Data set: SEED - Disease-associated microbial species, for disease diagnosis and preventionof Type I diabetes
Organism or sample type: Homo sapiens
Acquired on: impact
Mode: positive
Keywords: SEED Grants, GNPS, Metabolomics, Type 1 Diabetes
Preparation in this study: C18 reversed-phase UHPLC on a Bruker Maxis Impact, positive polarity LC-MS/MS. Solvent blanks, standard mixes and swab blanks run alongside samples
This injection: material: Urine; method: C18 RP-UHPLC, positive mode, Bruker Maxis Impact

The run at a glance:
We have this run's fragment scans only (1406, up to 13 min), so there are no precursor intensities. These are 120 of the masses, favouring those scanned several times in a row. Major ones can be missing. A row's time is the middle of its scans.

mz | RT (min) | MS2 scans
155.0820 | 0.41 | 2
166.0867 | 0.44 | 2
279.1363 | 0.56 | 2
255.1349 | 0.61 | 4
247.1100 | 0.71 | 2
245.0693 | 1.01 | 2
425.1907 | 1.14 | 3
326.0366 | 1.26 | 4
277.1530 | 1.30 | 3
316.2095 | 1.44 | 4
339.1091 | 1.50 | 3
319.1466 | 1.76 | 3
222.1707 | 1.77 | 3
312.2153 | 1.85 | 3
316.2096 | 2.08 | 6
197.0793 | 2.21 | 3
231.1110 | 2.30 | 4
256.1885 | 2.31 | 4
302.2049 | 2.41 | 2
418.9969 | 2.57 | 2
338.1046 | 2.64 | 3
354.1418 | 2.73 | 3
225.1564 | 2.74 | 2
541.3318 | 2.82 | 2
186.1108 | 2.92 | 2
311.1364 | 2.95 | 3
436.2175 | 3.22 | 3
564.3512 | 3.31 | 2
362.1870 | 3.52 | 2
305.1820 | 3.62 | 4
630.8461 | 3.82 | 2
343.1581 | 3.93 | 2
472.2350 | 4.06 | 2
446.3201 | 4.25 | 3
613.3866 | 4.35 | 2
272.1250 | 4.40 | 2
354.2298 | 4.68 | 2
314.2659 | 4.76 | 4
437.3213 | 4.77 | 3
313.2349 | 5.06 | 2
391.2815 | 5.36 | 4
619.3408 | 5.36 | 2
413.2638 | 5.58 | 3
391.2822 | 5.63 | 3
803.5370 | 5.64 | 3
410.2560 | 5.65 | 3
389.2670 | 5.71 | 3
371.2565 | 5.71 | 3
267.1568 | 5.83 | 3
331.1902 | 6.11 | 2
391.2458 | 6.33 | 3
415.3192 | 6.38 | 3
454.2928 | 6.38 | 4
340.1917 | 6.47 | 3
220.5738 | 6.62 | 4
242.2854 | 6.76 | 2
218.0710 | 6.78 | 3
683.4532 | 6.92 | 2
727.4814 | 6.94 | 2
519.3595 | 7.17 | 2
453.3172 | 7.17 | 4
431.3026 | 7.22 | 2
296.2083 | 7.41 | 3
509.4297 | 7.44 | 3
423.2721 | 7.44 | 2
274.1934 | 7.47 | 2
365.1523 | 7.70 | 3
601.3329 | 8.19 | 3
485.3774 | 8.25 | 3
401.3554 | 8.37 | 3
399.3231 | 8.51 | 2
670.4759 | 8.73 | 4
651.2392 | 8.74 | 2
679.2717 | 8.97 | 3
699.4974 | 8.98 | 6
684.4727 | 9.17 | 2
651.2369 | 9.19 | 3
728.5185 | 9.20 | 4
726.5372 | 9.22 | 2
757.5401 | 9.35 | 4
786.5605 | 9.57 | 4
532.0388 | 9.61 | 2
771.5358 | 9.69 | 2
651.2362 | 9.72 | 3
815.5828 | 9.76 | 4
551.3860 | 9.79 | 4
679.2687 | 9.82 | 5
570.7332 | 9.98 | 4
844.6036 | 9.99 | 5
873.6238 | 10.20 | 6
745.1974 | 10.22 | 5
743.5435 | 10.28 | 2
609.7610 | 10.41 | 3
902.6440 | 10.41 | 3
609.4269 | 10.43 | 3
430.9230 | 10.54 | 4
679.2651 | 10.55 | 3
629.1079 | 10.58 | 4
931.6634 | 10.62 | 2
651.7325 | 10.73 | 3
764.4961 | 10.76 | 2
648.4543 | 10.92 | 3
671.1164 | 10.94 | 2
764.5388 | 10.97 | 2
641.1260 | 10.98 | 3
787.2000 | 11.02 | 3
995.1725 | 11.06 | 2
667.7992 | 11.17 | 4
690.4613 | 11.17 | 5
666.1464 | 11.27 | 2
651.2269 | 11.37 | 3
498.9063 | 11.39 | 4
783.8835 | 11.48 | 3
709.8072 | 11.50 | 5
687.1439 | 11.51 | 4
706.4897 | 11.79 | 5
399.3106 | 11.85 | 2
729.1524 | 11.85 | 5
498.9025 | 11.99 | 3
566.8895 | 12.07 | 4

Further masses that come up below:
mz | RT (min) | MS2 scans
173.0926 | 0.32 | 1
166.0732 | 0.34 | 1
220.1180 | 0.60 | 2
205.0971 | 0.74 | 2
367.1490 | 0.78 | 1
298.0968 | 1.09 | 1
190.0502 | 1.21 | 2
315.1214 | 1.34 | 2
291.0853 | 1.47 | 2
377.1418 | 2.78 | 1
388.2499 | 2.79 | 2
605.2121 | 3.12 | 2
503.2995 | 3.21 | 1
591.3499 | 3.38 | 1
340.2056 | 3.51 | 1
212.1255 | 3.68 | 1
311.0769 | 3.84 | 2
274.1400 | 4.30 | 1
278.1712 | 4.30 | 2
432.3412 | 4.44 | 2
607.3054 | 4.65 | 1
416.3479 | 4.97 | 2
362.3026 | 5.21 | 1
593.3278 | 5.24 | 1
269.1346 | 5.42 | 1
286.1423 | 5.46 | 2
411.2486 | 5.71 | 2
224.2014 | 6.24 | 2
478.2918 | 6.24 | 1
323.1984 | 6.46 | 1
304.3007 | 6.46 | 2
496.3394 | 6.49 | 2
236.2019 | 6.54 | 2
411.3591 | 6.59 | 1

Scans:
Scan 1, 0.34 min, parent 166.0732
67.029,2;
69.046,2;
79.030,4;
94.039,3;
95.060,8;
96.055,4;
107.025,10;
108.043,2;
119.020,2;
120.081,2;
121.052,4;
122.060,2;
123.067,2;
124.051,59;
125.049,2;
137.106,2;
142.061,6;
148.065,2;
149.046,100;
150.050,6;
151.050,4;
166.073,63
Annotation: 7-MeG, C6H7N5O, [M+H]+, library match (level 2). SMILES Cn1cnc2[nH]c(=N)nc(O)c21 Regioisomers cannot be ruled out by MS2. Class: Organoheterocyclic compounds / Imidazopyrimidines.
Peaks:
  166.073 precursor
  149.046 C6H5N4O+
  124.051 C5H6N3O+
  123.067 C5H7N4+
  121.052 C5H5N4+
  107.025 C5H3N2O+
  96.055 C4H6N3+
  94.039 C4H4N3+
  79.030 C4H3N2+
  69.046 C3H5N2+
  67.029 C3H3N2+

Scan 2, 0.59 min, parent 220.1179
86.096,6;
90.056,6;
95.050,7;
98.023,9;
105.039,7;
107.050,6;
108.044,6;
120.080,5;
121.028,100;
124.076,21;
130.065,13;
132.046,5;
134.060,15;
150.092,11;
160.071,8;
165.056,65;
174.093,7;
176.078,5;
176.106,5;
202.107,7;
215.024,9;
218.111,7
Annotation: Tentatively pantothenic acid, CC(C)(CO)C(O)C(=O)NCCC(=O)O (C9H17NO5, [M+H]+).
Peaks:
  202.107 C9H16NO4+
  134.060 C8H8NO+
  132.046 C8H6NO+
  130.065 C9H8N+
  124.076 C7H10NO+
  121.028 C7H5O2+
  120.080 C8H10N+
  108.044 C6H6NO+
  107.050 C7H7O+
  98.023 C4H4NO2+
  95.050 C6H7O+
  90.056 C3H8NO2+
  86.096 C5H12N+
Chance of each structure for C9H17NO5 [M+H]+:
  pantothenic acid, CC(C)(CO)C(O)C(=O)NCCC(=O)O (68%)
  3-[(2,4-dihydroxy-4-methylpentanoyl)amino]propanoic acid, CC(C)(O)CC(O)C(=O)NCCC(=O)O (3%)
  none of these (29%)

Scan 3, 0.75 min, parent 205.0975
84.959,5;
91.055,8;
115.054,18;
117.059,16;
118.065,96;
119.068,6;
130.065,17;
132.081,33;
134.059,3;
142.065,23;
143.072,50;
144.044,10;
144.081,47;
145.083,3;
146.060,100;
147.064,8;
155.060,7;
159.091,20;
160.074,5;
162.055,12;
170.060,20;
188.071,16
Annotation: Level 2: Tryptophan | C11H12N2O2 | [M+H]+ | NC(Cc1c[nH]c2ccccc12)C(=O)O Regioisomers cannot be ruled out by MS2. (Organoheterocyclic compounds > Indoles and derivatives).
Peaks:
  188.071 C11H10NO2+
  170.060 C11H8NO+
  159.091 C10H11N2+ tryptophan immonium
  146.060 C9H8NO+
  144.081 C10H10N+
  142.065 C10H8N+
  132.081 C9H10N+ (*Cc1c[nH]c2ccccc12)
  130.065 C9H8N+ indolylmethyl (quinolinium)
  118.065 C8H8N+ (*c1c[nH]c2ccccc12)
  115.054 C9H7+
  91.055 C7H7+

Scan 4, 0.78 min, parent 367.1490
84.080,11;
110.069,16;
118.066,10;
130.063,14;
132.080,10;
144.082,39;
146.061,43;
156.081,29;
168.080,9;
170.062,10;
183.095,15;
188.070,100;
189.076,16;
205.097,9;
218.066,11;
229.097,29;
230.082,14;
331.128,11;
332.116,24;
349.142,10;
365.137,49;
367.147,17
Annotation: Tentatively 1-beta-D-Glucopyranosyl-L-tryptophan, NC(Cc1cn(C2OC(CO)C(O)C(O)C2O)c2ccccc12)C(=O)O (C17H22N2O7, [M+H]+). Likely class: Nucleoside and nucleotide analogues.
Peaks:
  367.147 precursor
  349.142 C17H21N2O6+
  331.128 C17H19N2O5+
  230.082 C13H12NO3+
  229.097 C13H13N2O2+
  218.066 C8H12NO6+
  205.097 C11H13N2O2+
  188.070 C11H10NO2+
  183.095 C5H15N2O5+
  168.080 C12H10N+
  156.081 C11H10N+
  146.061 C9H8NO+
  144.082 C10H10N+
  132.080 C9H10N+
  130.063 C9H8N+
  118.066 C8H8N+
  84.080 C5H10N+
Chance of each structure for C17H22N2O7 [M+H]+:
  1-beta-D-Glucopyranosyl-L-tryptophan, NC(Cc1cn(C2OC(CO)C(O)C(O)C2O)c2ccccc12)C(=O)O (67%)
  Tryptophan 2-C-mannoside, NC(Cc1c(C2OC(CO)C(O)C(O)C2O)[nH]c2ccccc12)C(=O)O (9%)
  none of these (24%)

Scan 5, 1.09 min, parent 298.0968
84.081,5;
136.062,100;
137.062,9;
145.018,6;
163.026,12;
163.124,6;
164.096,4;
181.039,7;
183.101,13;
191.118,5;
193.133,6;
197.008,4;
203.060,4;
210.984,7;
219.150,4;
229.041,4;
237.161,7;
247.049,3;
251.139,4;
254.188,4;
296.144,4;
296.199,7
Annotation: [M+H]+ of C11H15N5O3S; a weak lead is 5'-methylthioadenosine, CSCC1OC(n2cnc3c(N)ncnc32)C(O)C1O or something close to it. A better scan would help confirm this.
Peaks:
  203.060 C6H11N4O2S+
  163.124 C10H15N2+
  136.062 C5H6N5+
  84.081 C5H10N+
Chance of each structure for C11H15N5O3S [M+H]+:
  5'-methylthioadenosine, CSCC1OC(n2cnc3c(N)ncnc32)C(O)C1O (17%)
  none of these (83%)

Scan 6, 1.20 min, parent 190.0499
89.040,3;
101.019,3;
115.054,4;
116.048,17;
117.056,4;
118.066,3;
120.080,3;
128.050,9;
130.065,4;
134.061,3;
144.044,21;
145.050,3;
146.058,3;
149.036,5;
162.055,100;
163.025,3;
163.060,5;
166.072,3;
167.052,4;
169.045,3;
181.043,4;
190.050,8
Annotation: Likely Kynurenic acid, O=C(O)c1cc(=O)c2ccccc2[nH]1 (C10H7NO3, [M+H]+). Likely class: Quinolines and derivatives.
Peaks:
  190.050 precursor
  162.055 C9H8NO2+
  144.044 C9H6NO+
  128.050 C9H6N+
  116.048 C8H6N+
Chance of each structure for C10H7NO3 [M+H]+:
  Kynurenic acid, O=C(O)c1cc(=O)c2ccccc2[nH]1 (77%)
  8-hydroxy-2-quinolinecarboxylic acid, O=C(O)c1ccc2cccc(O)c2n1 (5%)
  none of these (18%)

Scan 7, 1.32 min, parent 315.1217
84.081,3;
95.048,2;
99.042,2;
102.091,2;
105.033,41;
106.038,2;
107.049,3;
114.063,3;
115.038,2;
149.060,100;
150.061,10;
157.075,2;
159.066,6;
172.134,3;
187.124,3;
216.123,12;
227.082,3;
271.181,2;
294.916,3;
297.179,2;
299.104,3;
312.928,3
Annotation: [M+H]+ of C18H18O5; a weak lead is Diethylene glycol dibenzoate, O=C(OCCOCCOC(=O)c1ccccc1)c1ccccc1 or something close to it. A better scan would help confirm this.
Peaks:
  159.066 C7H11O4+
  149.060 C9H9O2+
  105.033 C7H5O+
Chance of each structure for C18H18O5 [M+H]+:
  Diethylene glycol dibenzoate, O=C(OCCOCCOC(=O)c1ccccc1)c1ccccc1 (42%)
  none of these (58%)

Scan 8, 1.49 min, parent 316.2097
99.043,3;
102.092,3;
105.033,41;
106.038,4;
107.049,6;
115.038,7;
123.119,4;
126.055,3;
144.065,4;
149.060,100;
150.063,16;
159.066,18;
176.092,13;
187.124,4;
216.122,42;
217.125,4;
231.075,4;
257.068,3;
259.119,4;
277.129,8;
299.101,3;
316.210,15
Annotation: [M+H]+ of C16H29NO5; a weak lead is COC(=O)CCC(=O)OCCN1C(C)(C)CC(O)CC1(C)C or something close to it.
Peaks:
  316.210 precursor
  216.122 C10H18NO4+
  176.092 C7H14NO4+
  159.066 C7H11O4+
  149.060 C9H9O2+
  115.038 C5H7O3+
  107.049 C7H7O+
  105.033 C7H5O+
Chance of each structure for C16H29NO5 [M+H]+:
  COC(=O)CCC(=O)OCCN1C(C)(C)CC(O)CC1(C)C (41%)
  C=C(CC(=O)OC)OOCCN1C(C)(C)CC(O)CC1(C)C (7%)
  COC(=O)CCC(=O)OCCN1C(C)(C)CCC(O)C1(C)C (5%)
  none of these (47%)

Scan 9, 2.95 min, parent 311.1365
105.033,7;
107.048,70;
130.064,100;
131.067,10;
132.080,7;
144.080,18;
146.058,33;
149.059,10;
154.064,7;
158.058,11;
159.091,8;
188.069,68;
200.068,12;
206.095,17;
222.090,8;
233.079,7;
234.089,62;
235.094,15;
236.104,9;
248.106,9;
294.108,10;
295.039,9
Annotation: [M+H]+ of C18H18N2O3; a weak lead is O=C(O)C(Cc1c[nH]c2ccccc12)NCc1ccc(O)cc1 or something close to it.
Peaks:
  248.106 C17H14NO+
  236.104 C16H14NO+
  234.089 C16H12NO+
  222.090 C15H12NO+
  206.095 C15H12N+
  200.068 C12H10NO2+
  188.069 C11H10NO2+
  159.091 C10H11N2+
  158.058 C10H8NO+
  154.064 C11H8N+
  149.059 C9H9O2+
  146.058 C9H8NO+
  144.080 C10H10N+
  132.080 C9H10N+
  130.064 C9H8N+
  107.048 C7H7O+
  105.033 C7H5O+
Chance of each structure for C18H18N2O3 [M+H]+:
  O=C(O)C(Cc1c[nH]c2ccccc12)NCc1ccc(O)cc1 (28%)
  O=C(O)C(Cc1c[nH]c2ccccc12)NCc1ccccc1O (4%)
  none of these (68%)

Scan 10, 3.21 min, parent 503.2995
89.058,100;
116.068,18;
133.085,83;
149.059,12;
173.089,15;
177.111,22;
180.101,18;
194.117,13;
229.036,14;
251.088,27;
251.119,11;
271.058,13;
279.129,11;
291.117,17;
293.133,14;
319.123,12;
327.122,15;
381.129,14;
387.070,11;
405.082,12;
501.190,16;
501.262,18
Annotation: Likely undecaethylene glycol, OCCOCCOCCOCCOCCOCCOCCOCCOCCOCCOCCO (C22H46O12, [M+H]+). Likely class: Organooxygen compounds.
Peaks:
  319.123 C10H23O11+
  251.088 C13H15O5+
  229.036 C9H9O7+
  177.111 C8H17O4+ (*CCOCCOCCOCCO)
  149.059 C9H9O2+
  133.085 C6H13O3+ (*CCOCCOCCO)
  89.058 C4H9O2+ (*CCOCCO)
Chance of each structure for C22H46O12 [M+H]+:
  undecaethylene glycol, OCCOCCOCCOCCOCCOCCOCCOCCOCCOCCOCCO (82%)
  none of these (18%)

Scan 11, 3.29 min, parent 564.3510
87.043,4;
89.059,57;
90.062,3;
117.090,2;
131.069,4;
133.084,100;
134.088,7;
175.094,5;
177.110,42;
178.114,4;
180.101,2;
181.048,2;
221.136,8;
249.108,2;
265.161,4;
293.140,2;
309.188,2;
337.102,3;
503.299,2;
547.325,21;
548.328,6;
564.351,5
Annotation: [M+NH4]+ of C24H50O13: dodecaethylene glycol, OCCOCCOCCOCCOCCOCCOCCOCCOCCOCCOCCOCCO. Likely class: Organooxygen compounds.
Peaks:
  564.351 precursor
  547.325 C24H51O13+
  221.136 C10H21O5+ (*CCOCCOCCOCCOCCO)
  177.110 C8H17O4+ (*CCOCCOCCOCCO)
  175.094 C8H15O4+
  133.084 C6H13O3+ (*CCOCCOCCO)
  89.059 C4H9O2+ (*CCOCCO)
  87.043 C4H7O2+
Chance of each structure for C24H50O13 [M+NH4]+:
  dodecaethylene glycol, OCCOCCOCCOCCOCCOCCOCCOCCOCCOCCOCCOCCO (95%)
  none of these (5%)

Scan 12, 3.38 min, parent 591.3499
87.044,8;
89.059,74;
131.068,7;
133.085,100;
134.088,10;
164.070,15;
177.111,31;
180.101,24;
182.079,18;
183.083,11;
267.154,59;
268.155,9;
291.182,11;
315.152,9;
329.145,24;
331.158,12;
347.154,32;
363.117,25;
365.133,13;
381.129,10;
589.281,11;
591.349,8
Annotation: Tentatively HO-PEG13-OH, OCCOCCOCCOCCOCCOCCOCCOCCOCCOCCOCCOCCOCCO (C26H54O14, [M+H]+). Likely class: Organooxygen compounds.
Peaks:
  347.154 C12H27O11+
  331.158 C12H27O10+
  329.145 C12H25O10+
  291.182 C14H27O6+
  177.111 C8H17O4+
  133.085 C6H13O3+
  89.059 C4H9O2+
  87.044 C4H7O2+
Chance of each structure for C26H54O14 [M+H]+:
  HO-PEG13-OH, OCCOCCOCCOCCOCCOCCOCCOCCOCCOCCOCCOCCOCCO (58%)
  none of these (42%)

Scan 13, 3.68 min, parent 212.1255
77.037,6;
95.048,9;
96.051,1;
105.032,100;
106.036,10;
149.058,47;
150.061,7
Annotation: Likely 2-ethoxyethyl benzoate, CCOCCOC(=O)c1ccccc1 (C11H14O3, [M+NH4]+).
Peaks:
  149.058 C9H9O2+ (*CCOC(=O)c1ccccc1)
  105.032 C7H5O+ benzoyl
  95.048 C6H7O+
  77.037 C6H5+ phenyl
Chance of each structure for C11H14O3 [M+NH4]+:
  2-ethoxyethyl benzoate, CCOCCOC(=O)c1ccccc1 (73%)
  2-ethoxy-2-phenyl-1,3-dioxolane, CCOC1(c2ccccc2)OCCO1 (6%)
  none of these (21%)

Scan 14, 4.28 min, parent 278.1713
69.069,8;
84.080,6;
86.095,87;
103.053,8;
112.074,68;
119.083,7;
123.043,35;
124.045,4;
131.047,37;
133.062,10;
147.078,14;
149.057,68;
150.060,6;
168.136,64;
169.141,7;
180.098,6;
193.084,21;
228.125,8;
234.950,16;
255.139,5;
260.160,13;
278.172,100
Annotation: Likely O=C(CCCCc1ccc(O)c(O)c1)N1CCCCC1 (C16H23NO3, [M+H]+). Likely class: Piperidines.
Peaks:
  278.172 precursor
  193.084 C11H13O3+ (*C(=O)CCCCc1ccc(O)c(O)c1)
  168.136 C10H18NO+ (*CCCCC(=O)N1CCCCC1)
  149.057 C9H9O2+
  123.043 C7H7O2+ (*Cc1ccc(O)c(O)c1)
  112.074 C6H10NO+ (*C(=O)N1CCCCC1)
  103.053 C8H7+
  86.095 C5H12N+ (*N1CCCCC1)
  84.080 C5H10N+ tetrahydropyridinium (piperidine type)
  69.069 C5H9+
Chance of each structure for C16H23NO3 [M+H]+:
  O=C(CCCCc1ccc(O)c(O)c1)N1CCCCC1 (74%)
  none of these (26%)

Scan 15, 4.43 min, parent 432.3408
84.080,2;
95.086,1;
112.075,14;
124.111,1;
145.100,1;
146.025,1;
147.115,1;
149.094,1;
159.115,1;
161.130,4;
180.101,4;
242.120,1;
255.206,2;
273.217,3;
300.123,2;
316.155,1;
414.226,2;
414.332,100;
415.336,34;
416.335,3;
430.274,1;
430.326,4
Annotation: [M+H]+ of C27H45NO3; a weak lead is CC1CNC2C(C)C3C(CC4C5CCC6CC(O)CCC6(C)C5CCC43C)OC2(O)C1 or something close to it. Likely class: Steroids and steroid derivatives.
Peaks:
  414.332 C27H44NO2+
  112.075 C6H10NO+
Chance of each structure for C27H45NO3 [M+H]+:
  CC1CNC2C(C)C3C(CC4C5CCC6CC(O)CCC6(C)C5CCC43C)OC2(O)C1 (35%)
  CC1CNC2(CC1O)OC1CC3C4CCC5CC(O)CCC5(C)C4CCC3(C)C1C2C (6%)
  Peimine, CC1CCC2N(C1)CC1C3CC4C(CC(O)C5CC(O)CCC54C)C3CCC1C2(C)O (3%)
  none of these (56%)

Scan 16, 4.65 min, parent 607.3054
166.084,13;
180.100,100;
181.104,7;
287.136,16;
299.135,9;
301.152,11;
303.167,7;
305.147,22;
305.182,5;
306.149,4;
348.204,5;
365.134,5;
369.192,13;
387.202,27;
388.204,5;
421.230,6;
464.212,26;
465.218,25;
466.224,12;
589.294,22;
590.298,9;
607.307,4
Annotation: [M+Na]+ of C30H48O11; probably Cholic acid glucuronide, CC(CCC(=O)O)C1CCC2C3C(O)CC4CC(OC5OC(C(=O)O)C(O)C(O)C5O)CCC4(C)C3CC(O)C12C or a near isomer. Likely class: Steroids and steroid derivatives. A better scan would help confirm this.
Peaks:
  607.307 precursor
  589.294 C30H46NaO10+
  301.152 C11H25O9+
  299.135 C11H23O9+
  287.136 C10H23O9+

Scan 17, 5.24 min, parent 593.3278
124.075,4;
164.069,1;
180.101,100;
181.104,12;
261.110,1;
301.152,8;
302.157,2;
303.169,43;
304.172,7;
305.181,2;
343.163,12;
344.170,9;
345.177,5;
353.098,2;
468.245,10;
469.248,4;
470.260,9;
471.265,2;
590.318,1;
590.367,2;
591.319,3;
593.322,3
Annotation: Tentatively Urobilinogen, CCC1=C(C)C(Cc2[nH]c(Cc3[nH]c(CC4NC(=O)C(C)=C4CC)c(C)c3CCC(=O)O)c(CCC(=O)O)c2C)NC1=O (C33H44N4O6, [M+H]+). Likely class: Tetrapyrroles and derivatives.
Peaks:
  470.260 C26H36N3O5+
  468.245 C26H34N3O5+
  180.101 C10H14NO2+
  124.075 C7H10NO+
Chance of each structure for C33H44N4O6 [M+H]+:
  Urobilinogen, CCC1=C(C)C(Cc2[nH]c(Cc3[nH]c(CC4NC(=O)C(C)=C4CC)c(C)c3CCC(=O)O)c(CCC(=O)O)c2C)NC1=O (65%)
  CCC1=C(C)C(Cc2[nH]c(Cc3[nH]c(CC4NC(=O)C(CC)=C4C)c(C)c3CCC(=O)O)c(CCC(=O)O)c2C)NC1=O (6%)
  none of these (29%)

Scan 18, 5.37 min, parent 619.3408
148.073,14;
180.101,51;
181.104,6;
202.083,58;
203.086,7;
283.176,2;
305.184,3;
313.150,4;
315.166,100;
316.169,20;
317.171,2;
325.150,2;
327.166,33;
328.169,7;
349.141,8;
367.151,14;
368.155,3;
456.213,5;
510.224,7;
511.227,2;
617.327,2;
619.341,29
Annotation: Likely Stercobilinogen, CCC1C(=O)NC(Cc2[nH]c(Cc3[nH]c(CC4NC(=O)C(C)C4CC)c(C)c3CCC(=O)O)c(CCC(=O)O)c2C)C1C (C33H48N4O6, [M+Na]+). Likely class: Tetrapyrroles and derivatives.
Chance of each structure for C33H48N4O6 [M+Na]+:
  Stercobilinogen, CCC1C(=O)NC(Cc2[nH]c(Cc3[nH]c(CC4NC(=O)C(C)C4CC)c(C)c3CCC(=O)O)c(CCC(=O)O)c2C)C1C (72%)
  none of these (28%)

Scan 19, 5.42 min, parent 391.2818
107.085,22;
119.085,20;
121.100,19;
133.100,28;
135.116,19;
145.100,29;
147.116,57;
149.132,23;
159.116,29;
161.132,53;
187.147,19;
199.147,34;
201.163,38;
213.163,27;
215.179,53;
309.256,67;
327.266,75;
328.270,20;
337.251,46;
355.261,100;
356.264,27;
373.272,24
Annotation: [M+H]+ of 12-Ketolithocholic acid (C24H38O4); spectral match. C1CC2(C)C(CCC3C2CC(=O)C2(C)C(C(C)CCC(=O)O)CCC32)CC1O. Compound class: Lipids and lipid-like molecules / Steroids and steroid derivatives.
Peaks:
  373.272 C24H37O3+
  355.261 C24H35O2+
  337.251 C24H33O+
  327.266 C23H35O+
  309.256 C23H33+
  215.179 C16H23+
  213.163 C16H21+
  201.163 C15H21+
  199.147 C15H19+
  187.147 C14H19+
  161.132 C12H17+
  159.116 C12H15+
  149.132 C11H17+
  147.116 C11H15+
  145.100 C11H13+
  135.116 C10H15+
  133.100 C10H13+
  121.100 C9H13+
  119.085 C9H11+
  107.085 C8H11+

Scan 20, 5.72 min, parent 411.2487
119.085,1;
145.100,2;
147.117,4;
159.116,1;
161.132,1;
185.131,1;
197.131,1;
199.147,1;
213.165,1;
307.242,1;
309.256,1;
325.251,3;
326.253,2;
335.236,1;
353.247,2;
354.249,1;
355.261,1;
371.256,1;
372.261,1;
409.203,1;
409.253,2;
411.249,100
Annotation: [M+Na]+ of C24H36O4; a weak lead is 3,12-Diketocholanic acid, CC(CCC(=O)O)C1CCC2C3CCC4CC(=O)CCC4(C)C3CC(=O)C12C or something close to it. Likely class: Steroids and steroid derivatives.
Peaks:
  411.249 precursor
  213.165 C16H21+
  161.132 C12H17+
  147.117 C11H15+
  145.100 C11H13+
  119.085 C9H11+
Chance of each structure for C24H36O4 [M+Na]+:
  3,12-Diketocholanic acid, CC(CCC(=O)O)C1CCC2C3CCC4CC(=O)CCC4(C)C3CC(=O)C12C (41%)
  3,7-Diketocholanic acid, CC(CCC(=O)O)C1CCC2C3C(=O)CC4CC(=O)CCC4(C)C3CCC12C (5%)
  none of these (54%)

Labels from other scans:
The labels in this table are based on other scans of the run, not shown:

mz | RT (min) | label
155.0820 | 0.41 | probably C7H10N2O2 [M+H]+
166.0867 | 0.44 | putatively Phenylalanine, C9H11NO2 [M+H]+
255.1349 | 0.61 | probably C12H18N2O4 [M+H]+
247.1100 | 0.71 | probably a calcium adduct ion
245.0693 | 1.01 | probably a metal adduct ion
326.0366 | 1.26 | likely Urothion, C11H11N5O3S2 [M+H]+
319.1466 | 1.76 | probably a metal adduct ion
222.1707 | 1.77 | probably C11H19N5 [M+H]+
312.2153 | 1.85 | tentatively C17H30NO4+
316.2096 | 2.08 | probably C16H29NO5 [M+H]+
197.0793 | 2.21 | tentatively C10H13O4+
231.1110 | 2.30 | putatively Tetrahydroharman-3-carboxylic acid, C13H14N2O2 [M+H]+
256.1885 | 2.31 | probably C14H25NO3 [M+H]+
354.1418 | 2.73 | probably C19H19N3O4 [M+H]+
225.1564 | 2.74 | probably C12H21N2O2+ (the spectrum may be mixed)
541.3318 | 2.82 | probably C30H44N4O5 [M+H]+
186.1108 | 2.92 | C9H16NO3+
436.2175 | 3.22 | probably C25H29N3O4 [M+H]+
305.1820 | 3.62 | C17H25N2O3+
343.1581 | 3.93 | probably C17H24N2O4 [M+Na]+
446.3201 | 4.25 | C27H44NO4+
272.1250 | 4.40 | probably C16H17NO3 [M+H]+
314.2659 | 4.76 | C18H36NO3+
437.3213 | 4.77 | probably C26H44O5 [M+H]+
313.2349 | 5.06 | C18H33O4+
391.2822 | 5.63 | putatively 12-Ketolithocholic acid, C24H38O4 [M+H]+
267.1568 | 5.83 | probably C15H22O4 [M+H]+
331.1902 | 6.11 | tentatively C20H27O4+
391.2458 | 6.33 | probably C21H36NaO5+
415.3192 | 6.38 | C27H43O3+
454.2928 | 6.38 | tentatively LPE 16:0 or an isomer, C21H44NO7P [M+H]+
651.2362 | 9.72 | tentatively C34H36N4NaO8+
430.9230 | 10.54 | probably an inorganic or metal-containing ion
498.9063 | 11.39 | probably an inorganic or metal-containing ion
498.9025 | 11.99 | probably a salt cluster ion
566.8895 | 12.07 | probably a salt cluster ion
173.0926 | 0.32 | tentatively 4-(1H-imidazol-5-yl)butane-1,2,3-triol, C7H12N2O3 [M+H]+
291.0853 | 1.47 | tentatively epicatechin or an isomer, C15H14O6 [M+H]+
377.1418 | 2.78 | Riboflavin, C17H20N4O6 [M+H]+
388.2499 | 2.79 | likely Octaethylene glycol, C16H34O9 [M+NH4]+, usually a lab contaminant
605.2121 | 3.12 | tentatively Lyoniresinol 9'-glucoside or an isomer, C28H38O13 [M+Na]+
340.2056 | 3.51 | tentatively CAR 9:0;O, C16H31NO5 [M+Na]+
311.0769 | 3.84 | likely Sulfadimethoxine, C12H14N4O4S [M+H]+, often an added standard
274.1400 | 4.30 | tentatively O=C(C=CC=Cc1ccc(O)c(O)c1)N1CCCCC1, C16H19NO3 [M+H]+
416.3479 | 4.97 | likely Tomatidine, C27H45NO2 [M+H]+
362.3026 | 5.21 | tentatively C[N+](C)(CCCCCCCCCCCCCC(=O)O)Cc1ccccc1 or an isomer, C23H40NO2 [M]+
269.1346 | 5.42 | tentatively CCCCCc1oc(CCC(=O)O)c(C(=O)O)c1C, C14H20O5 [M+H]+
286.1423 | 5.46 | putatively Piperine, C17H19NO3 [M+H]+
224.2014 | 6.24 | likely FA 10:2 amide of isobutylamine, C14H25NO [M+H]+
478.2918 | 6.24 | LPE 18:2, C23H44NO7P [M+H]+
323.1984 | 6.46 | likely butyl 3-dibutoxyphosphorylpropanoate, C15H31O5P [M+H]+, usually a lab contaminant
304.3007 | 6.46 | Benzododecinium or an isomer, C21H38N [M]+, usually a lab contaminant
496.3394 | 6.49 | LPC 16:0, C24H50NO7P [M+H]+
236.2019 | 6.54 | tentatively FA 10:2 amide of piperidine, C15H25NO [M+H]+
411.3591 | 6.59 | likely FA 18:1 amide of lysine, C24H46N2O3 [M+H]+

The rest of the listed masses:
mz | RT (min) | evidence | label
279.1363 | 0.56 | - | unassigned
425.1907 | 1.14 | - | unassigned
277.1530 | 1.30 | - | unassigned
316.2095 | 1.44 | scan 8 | tentatively COC(=O)CCC(=O)OCCN1C(C)(C)CC(O)CC1(C)C or an isomer, C16H29NO5 [M+H]+, usually a lab contaminant
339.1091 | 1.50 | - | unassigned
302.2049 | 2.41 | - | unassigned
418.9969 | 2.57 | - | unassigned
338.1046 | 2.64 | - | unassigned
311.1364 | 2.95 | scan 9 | tentatively O=C(O)C(Cc1c[nH]c2ccccc12)NCc1ccc(O)cc1 or an isomer, C18H18N2O3 [M+H]+
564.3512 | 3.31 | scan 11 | dodecaethylene glycol, C24H50O13 [M+NH4]+, usually a lab contaminant
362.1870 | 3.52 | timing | probably [M+2Na-H]+ of the molecule that gives 340.2056 (tentatively CAR 9:0;O)
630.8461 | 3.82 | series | likely an ethoxylated polymer, in a series 44.026 Da apart in neutral mass
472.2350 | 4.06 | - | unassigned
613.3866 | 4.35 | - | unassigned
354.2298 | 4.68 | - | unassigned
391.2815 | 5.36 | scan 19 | putatively 12-Ketolithocholic acid, C24H38O4 [M+H]+
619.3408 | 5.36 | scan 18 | likely Stercobilinogen, C33H48N4O6 [M+Na]+
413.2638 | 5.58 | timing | probably [M+Na]+ of the molecule that gives 391.2822 (putatively 12-Ketolithocholic acid)
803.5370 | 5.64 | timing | probably [2M+Na]+ of the molecule that gives 391.2822 (putatively 12-Ketolithocholic acid)
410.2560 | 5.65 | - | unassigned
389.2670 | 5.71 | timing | probably [M+H]+ of the molecule that gives 411.2486 (tentatively 3,12-Diketocholanic acid or an isomer)
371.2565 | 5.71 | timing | probably [M+H-H2O]+ of the molecule that gives 411.2486 (tentatively 3,12-Diketocholanic acid or an isomer)
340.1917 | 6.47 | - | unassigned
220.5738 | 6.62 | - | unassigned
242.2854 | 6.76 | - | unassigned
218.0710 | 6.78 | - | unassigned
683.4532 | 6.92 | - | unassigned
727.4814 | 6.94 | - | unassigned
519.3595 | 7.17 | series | likely an ethoxylated polymer, in a series 44.026 Da apart in neutral mass
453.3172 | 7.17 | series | likely an ethoxylated polymer, in a series 44.026 Da apart in neutral mass
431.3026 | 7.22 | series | likely an ethoxylated polymer, in a series 44.026 Da apart in neutral mass
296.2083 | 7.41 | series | likely an ethoxylated polymer, in a series 44.026 Da apart in neutral mass
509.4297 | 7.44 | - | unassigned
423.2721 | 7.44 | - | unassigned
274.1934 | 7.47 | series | likely an ethoxylated polymer, in a series 44.026 Da apart in neutral mass
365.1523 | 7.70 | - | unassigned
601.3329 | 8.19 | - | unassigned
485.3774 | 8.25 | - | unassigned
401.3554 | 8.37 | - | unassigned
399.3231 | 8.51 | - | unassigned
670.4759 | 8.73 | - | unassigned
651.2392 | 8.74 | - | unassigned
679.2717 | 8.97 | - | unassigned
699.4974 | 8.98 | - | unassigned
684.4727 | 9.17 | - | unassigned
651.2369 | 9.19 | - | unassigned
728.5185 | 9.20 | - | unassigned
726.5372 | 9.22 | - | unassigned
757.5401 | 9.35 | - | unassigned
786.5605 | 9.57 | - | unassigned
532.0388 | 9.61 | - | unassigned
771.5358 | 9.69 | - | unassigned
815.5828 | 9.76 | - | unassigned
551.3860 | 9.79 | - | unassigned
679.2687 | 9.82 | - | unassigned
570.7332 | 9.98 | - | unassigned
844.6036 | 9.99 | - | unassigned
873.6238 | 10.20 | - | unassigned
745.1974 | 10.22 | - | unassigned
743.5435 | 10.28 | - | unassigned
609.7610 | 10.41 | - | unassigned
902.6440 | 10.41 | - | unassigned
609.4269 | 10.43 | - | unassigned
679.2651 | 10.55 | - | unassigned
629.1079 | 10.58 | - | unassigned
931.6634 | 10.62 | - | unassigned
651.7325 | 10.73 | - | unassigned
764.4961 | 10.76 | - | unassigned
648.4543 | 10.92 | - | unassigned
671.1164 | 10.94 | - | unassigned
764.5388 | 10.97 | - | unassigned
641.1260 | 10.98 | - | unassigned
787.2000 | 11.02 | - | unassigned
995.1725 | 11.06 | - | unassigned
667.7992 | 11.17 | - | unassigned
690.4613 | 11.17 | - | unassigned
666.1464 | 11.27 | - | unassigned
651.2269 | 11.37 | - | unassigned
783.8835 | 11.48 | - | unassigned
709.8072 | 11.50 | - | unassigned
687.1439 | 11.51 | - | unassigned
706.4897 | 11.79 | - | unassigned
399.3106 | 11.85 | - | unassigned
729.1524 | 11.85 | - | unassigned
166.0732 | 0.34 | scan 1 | putatively 7-MeG, C6H7N5O [M+H]+
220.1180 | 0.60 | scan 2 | tentatively pantothenic acid, C9H17NO5 [M+H]+
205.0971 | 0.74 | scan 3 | putatively Tryptophan, C11H12N2O2 [M+H]+
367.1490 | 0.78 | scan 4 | tentatively 1-beta-D-Glucopyranosyl-L-tryptophan, C17H22N2O7 [M+H]+
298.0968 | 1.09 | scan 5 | tentatively 5'-methylthioadenosine or an isomer, C11H15N5O3S [M+H]+
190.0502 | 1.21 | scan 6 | likely Kynurenic acid, C10H7NO3 [M+H]+
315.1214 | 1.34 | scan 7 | tentatively Diethylene glycol dibenzoate or an isomer, C18H18O5 [M+H]+, usually a lab contaminant
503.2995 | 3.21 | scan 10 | likely undecaethylene glycol, C22H46O12 [M+H]+, usually a lab contaminant
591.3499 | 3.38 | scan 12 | tentatively HO-PEG13-OH, C26H54O14 [M+H]+, usually a lab contaminant
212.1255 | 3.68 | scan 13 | likely 2-ethoxyethyl benzoate, C11H14O3 [M+NH4]+, usually a lab contaminant
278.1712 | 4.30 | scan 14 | likely O=C(CCCCc1ccc(O)c(O)c1)N1CCCCC1, C16H23NO3 [M+H]+
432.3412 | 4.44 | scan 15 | tentatively CC1CNC2C(C)C3C(CC4C5CCC6CC(O)CCC6(C)C5CCC43C)OC2(O)C1 or an isomer, C27H45NO3 [M+H]+
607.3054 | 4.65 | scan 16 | likely Cholic acid glucuronide or an isomer, C30H48O11 [M+Na]+
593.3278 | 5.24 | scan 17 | tentatively Urobilinogen, C33H44N4O6 [M+H]+
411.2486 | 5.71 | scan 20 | tentatively 3,12-Diketocholanic acid or an isomer, C24H36O4 [M+Na]+

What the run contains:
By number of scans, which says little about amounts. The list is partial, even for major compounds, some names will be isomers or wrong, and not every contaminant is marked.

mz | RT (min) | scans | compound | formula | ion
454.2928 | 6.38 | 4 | tentatively LPE 16:0 or an isomer | C21H44NO7P | [M+H]+
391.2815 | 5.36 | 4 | putatively 12-Ketolithocholic acid | C24H38O4 | [M+H]+
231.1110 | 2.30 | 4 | putatively Tetrahydroharman-3-carboxylic acid | C13H14N2O2 | [M+H]+
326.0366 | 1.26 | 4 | likely Urothion | C11H11N5O3S2 | [M+H]+
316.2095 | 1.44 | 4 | tentatively COC(=O)CCC(=O)OCCN1C(C)(C)CC(O)CC1(C)C or an isomer, usually a lab contaminant | C16H29NO5 | [M+H]+
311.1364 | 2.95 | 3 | tentatively O=C(O)C(Cc1c[nH]c2ccccc12)NCc1ccc(O)cc1 or an isomer | C18H18N2O3 | [M+H]+
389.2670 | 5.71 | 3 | tentatively 3,12-Diketocholanic acid or an isomer | C24H36O4 | probably [M+H]+
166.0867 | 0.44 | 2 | putatively Phenylalanine | C9H11NO2 | [M+H]+
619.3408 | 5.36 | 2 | likely Stercobilinogen | C33H48N4O6 | [M+Na]+
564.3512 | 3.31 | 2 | dodecaethylene glycol, usually a lab contaminant | C24H50O13 | [M+NH4]+
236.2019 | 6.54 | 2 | tentatively FA 10:2 amide of piperidine | C15H25NO | [M+H]+
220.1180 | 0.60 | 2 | tentatively pantothenic acid | C9H17NO5 | [M+H]+
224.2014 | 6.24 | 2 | likely FA 10:2 amide of isobutylamine | C14H25NO | [M+H]+
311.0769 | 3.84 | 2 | likely Sulfadimethoxine, often an added standard | C12H14N4O4S | [M+H]+
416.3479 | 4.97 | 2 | likely Tomatidine | C27H45NO2 | [M+H]+
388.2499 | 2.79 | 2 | likely Octaethylene glycol, usually a lab contaminant | C16H34O9 | [M+NH4]+
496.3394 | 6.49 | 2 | LPC 16:0 | C24H50NO7P | [M+H]+
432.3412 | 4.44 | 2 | tentatively CC1CNC2C(C)C3C(CC4C5CCC6CC(O)CCC6(C)C5CCC43C)OC2(O)C1 or an isomer | C27H45NO3 | [M+H]+
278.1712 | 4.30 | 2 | likely O=C(CCCCc1ccc(O)c(O)c1)N1CCCCC1 | C16H23NO3 | [M+H]+
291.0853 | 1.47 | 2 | tentatively epicatechin or an isomer | C15H14O6 | [M+H]+
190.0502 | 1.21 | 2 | likely Kynurenic acid | C10H7NO3 | [M+H]+
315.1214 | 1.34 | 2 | tentatively Diethylene glycol dibenzoate or an isomer, usually a lab contaminant | C18H18O5 | [M+H]+
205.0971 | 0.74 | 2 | putatively Tryptophan | C11H12N2O2 | [M+H]+
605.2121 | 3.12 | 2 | tentatively Lyoniresinol 9'-glucoside or an isomer | C28H38O13 | [M+Na]+
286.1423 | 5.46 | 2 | putatively Piperine | C17H19NO3 | [M+H]+
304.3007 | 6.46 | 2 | Benzododecinium or an isomer, usually a lab contaminant | C21H38N | [M]+
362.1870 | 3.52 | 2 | tentatively CAR 9:0;O | C16H31NO5 | probably [M+2Na-H]+
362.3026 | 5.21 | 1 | tentatively C[N+](C)(CCCCCCCCCCCCCC(=O)O)Cc1ccccc1 or an isomer | C23H40NO2 | [M]+
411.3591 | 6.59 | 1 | likely FA 18:1 amide of lysine | C24H46N2O3 | [M+H]+
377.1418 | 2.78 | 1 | Riboflavin | C17H20N4O6 | [M+H]+
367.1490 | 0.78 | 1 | tentatively 1-beta-D-Glucopyranosyl-L-tryptophan | C17H22N2O7 | [M+H]+
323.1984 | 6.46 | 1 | likely butyl 3-dibutoxyphosphorylpropanoate, usually a lab contaminant | C15H31O5P | [M+H]+
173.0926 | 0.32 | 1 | tentatively 4-(1H-imidazol-5-yl)butane-1,2,3-triol | C7H12N2O3 | [M+H]+
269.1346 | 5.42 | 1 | tentatively CCCCCc1oc(CCC(=O)O)c(C(=O)O)c1C | C14H20O5 | [M+H]+
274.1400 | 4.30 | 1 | tentatively O=C(C=CC=Cc1ccc(O)c(O)c1)N1CCCCC1 | C16H19NO3 | [M+H]+
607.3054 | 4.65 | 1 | likely Cholic acid glucuronide or an isomer | C30H48O11 | [M+Na]+
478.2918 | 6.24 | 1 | LPE 18:2 | C23H44NO7P | [M+H]+
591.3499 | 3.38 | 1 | tentatively HO-PEG13-OH, usually a lab contaminant | C26H54O14 | [M+H]+
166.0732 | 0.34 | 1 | putatively 7-MeG | C6H7N5O | [M+H]+
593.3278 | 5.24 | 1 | tentatively Urobilinogen | C33H44N4O6 | [M+H]+
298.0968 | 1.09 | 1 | tentatively 5'-methylthioadenosine or an isomer | C11H15N5O3S | [M+H]+
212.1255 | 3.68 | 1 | likely 2-ethoxyethyl benzoate, usually a lab contaminant | C11H14O3 | [M+NH4]+
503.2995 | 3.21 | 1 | likely undecaethylene glycol, usually a lab contaminant | C22H46O12 | [M+H]+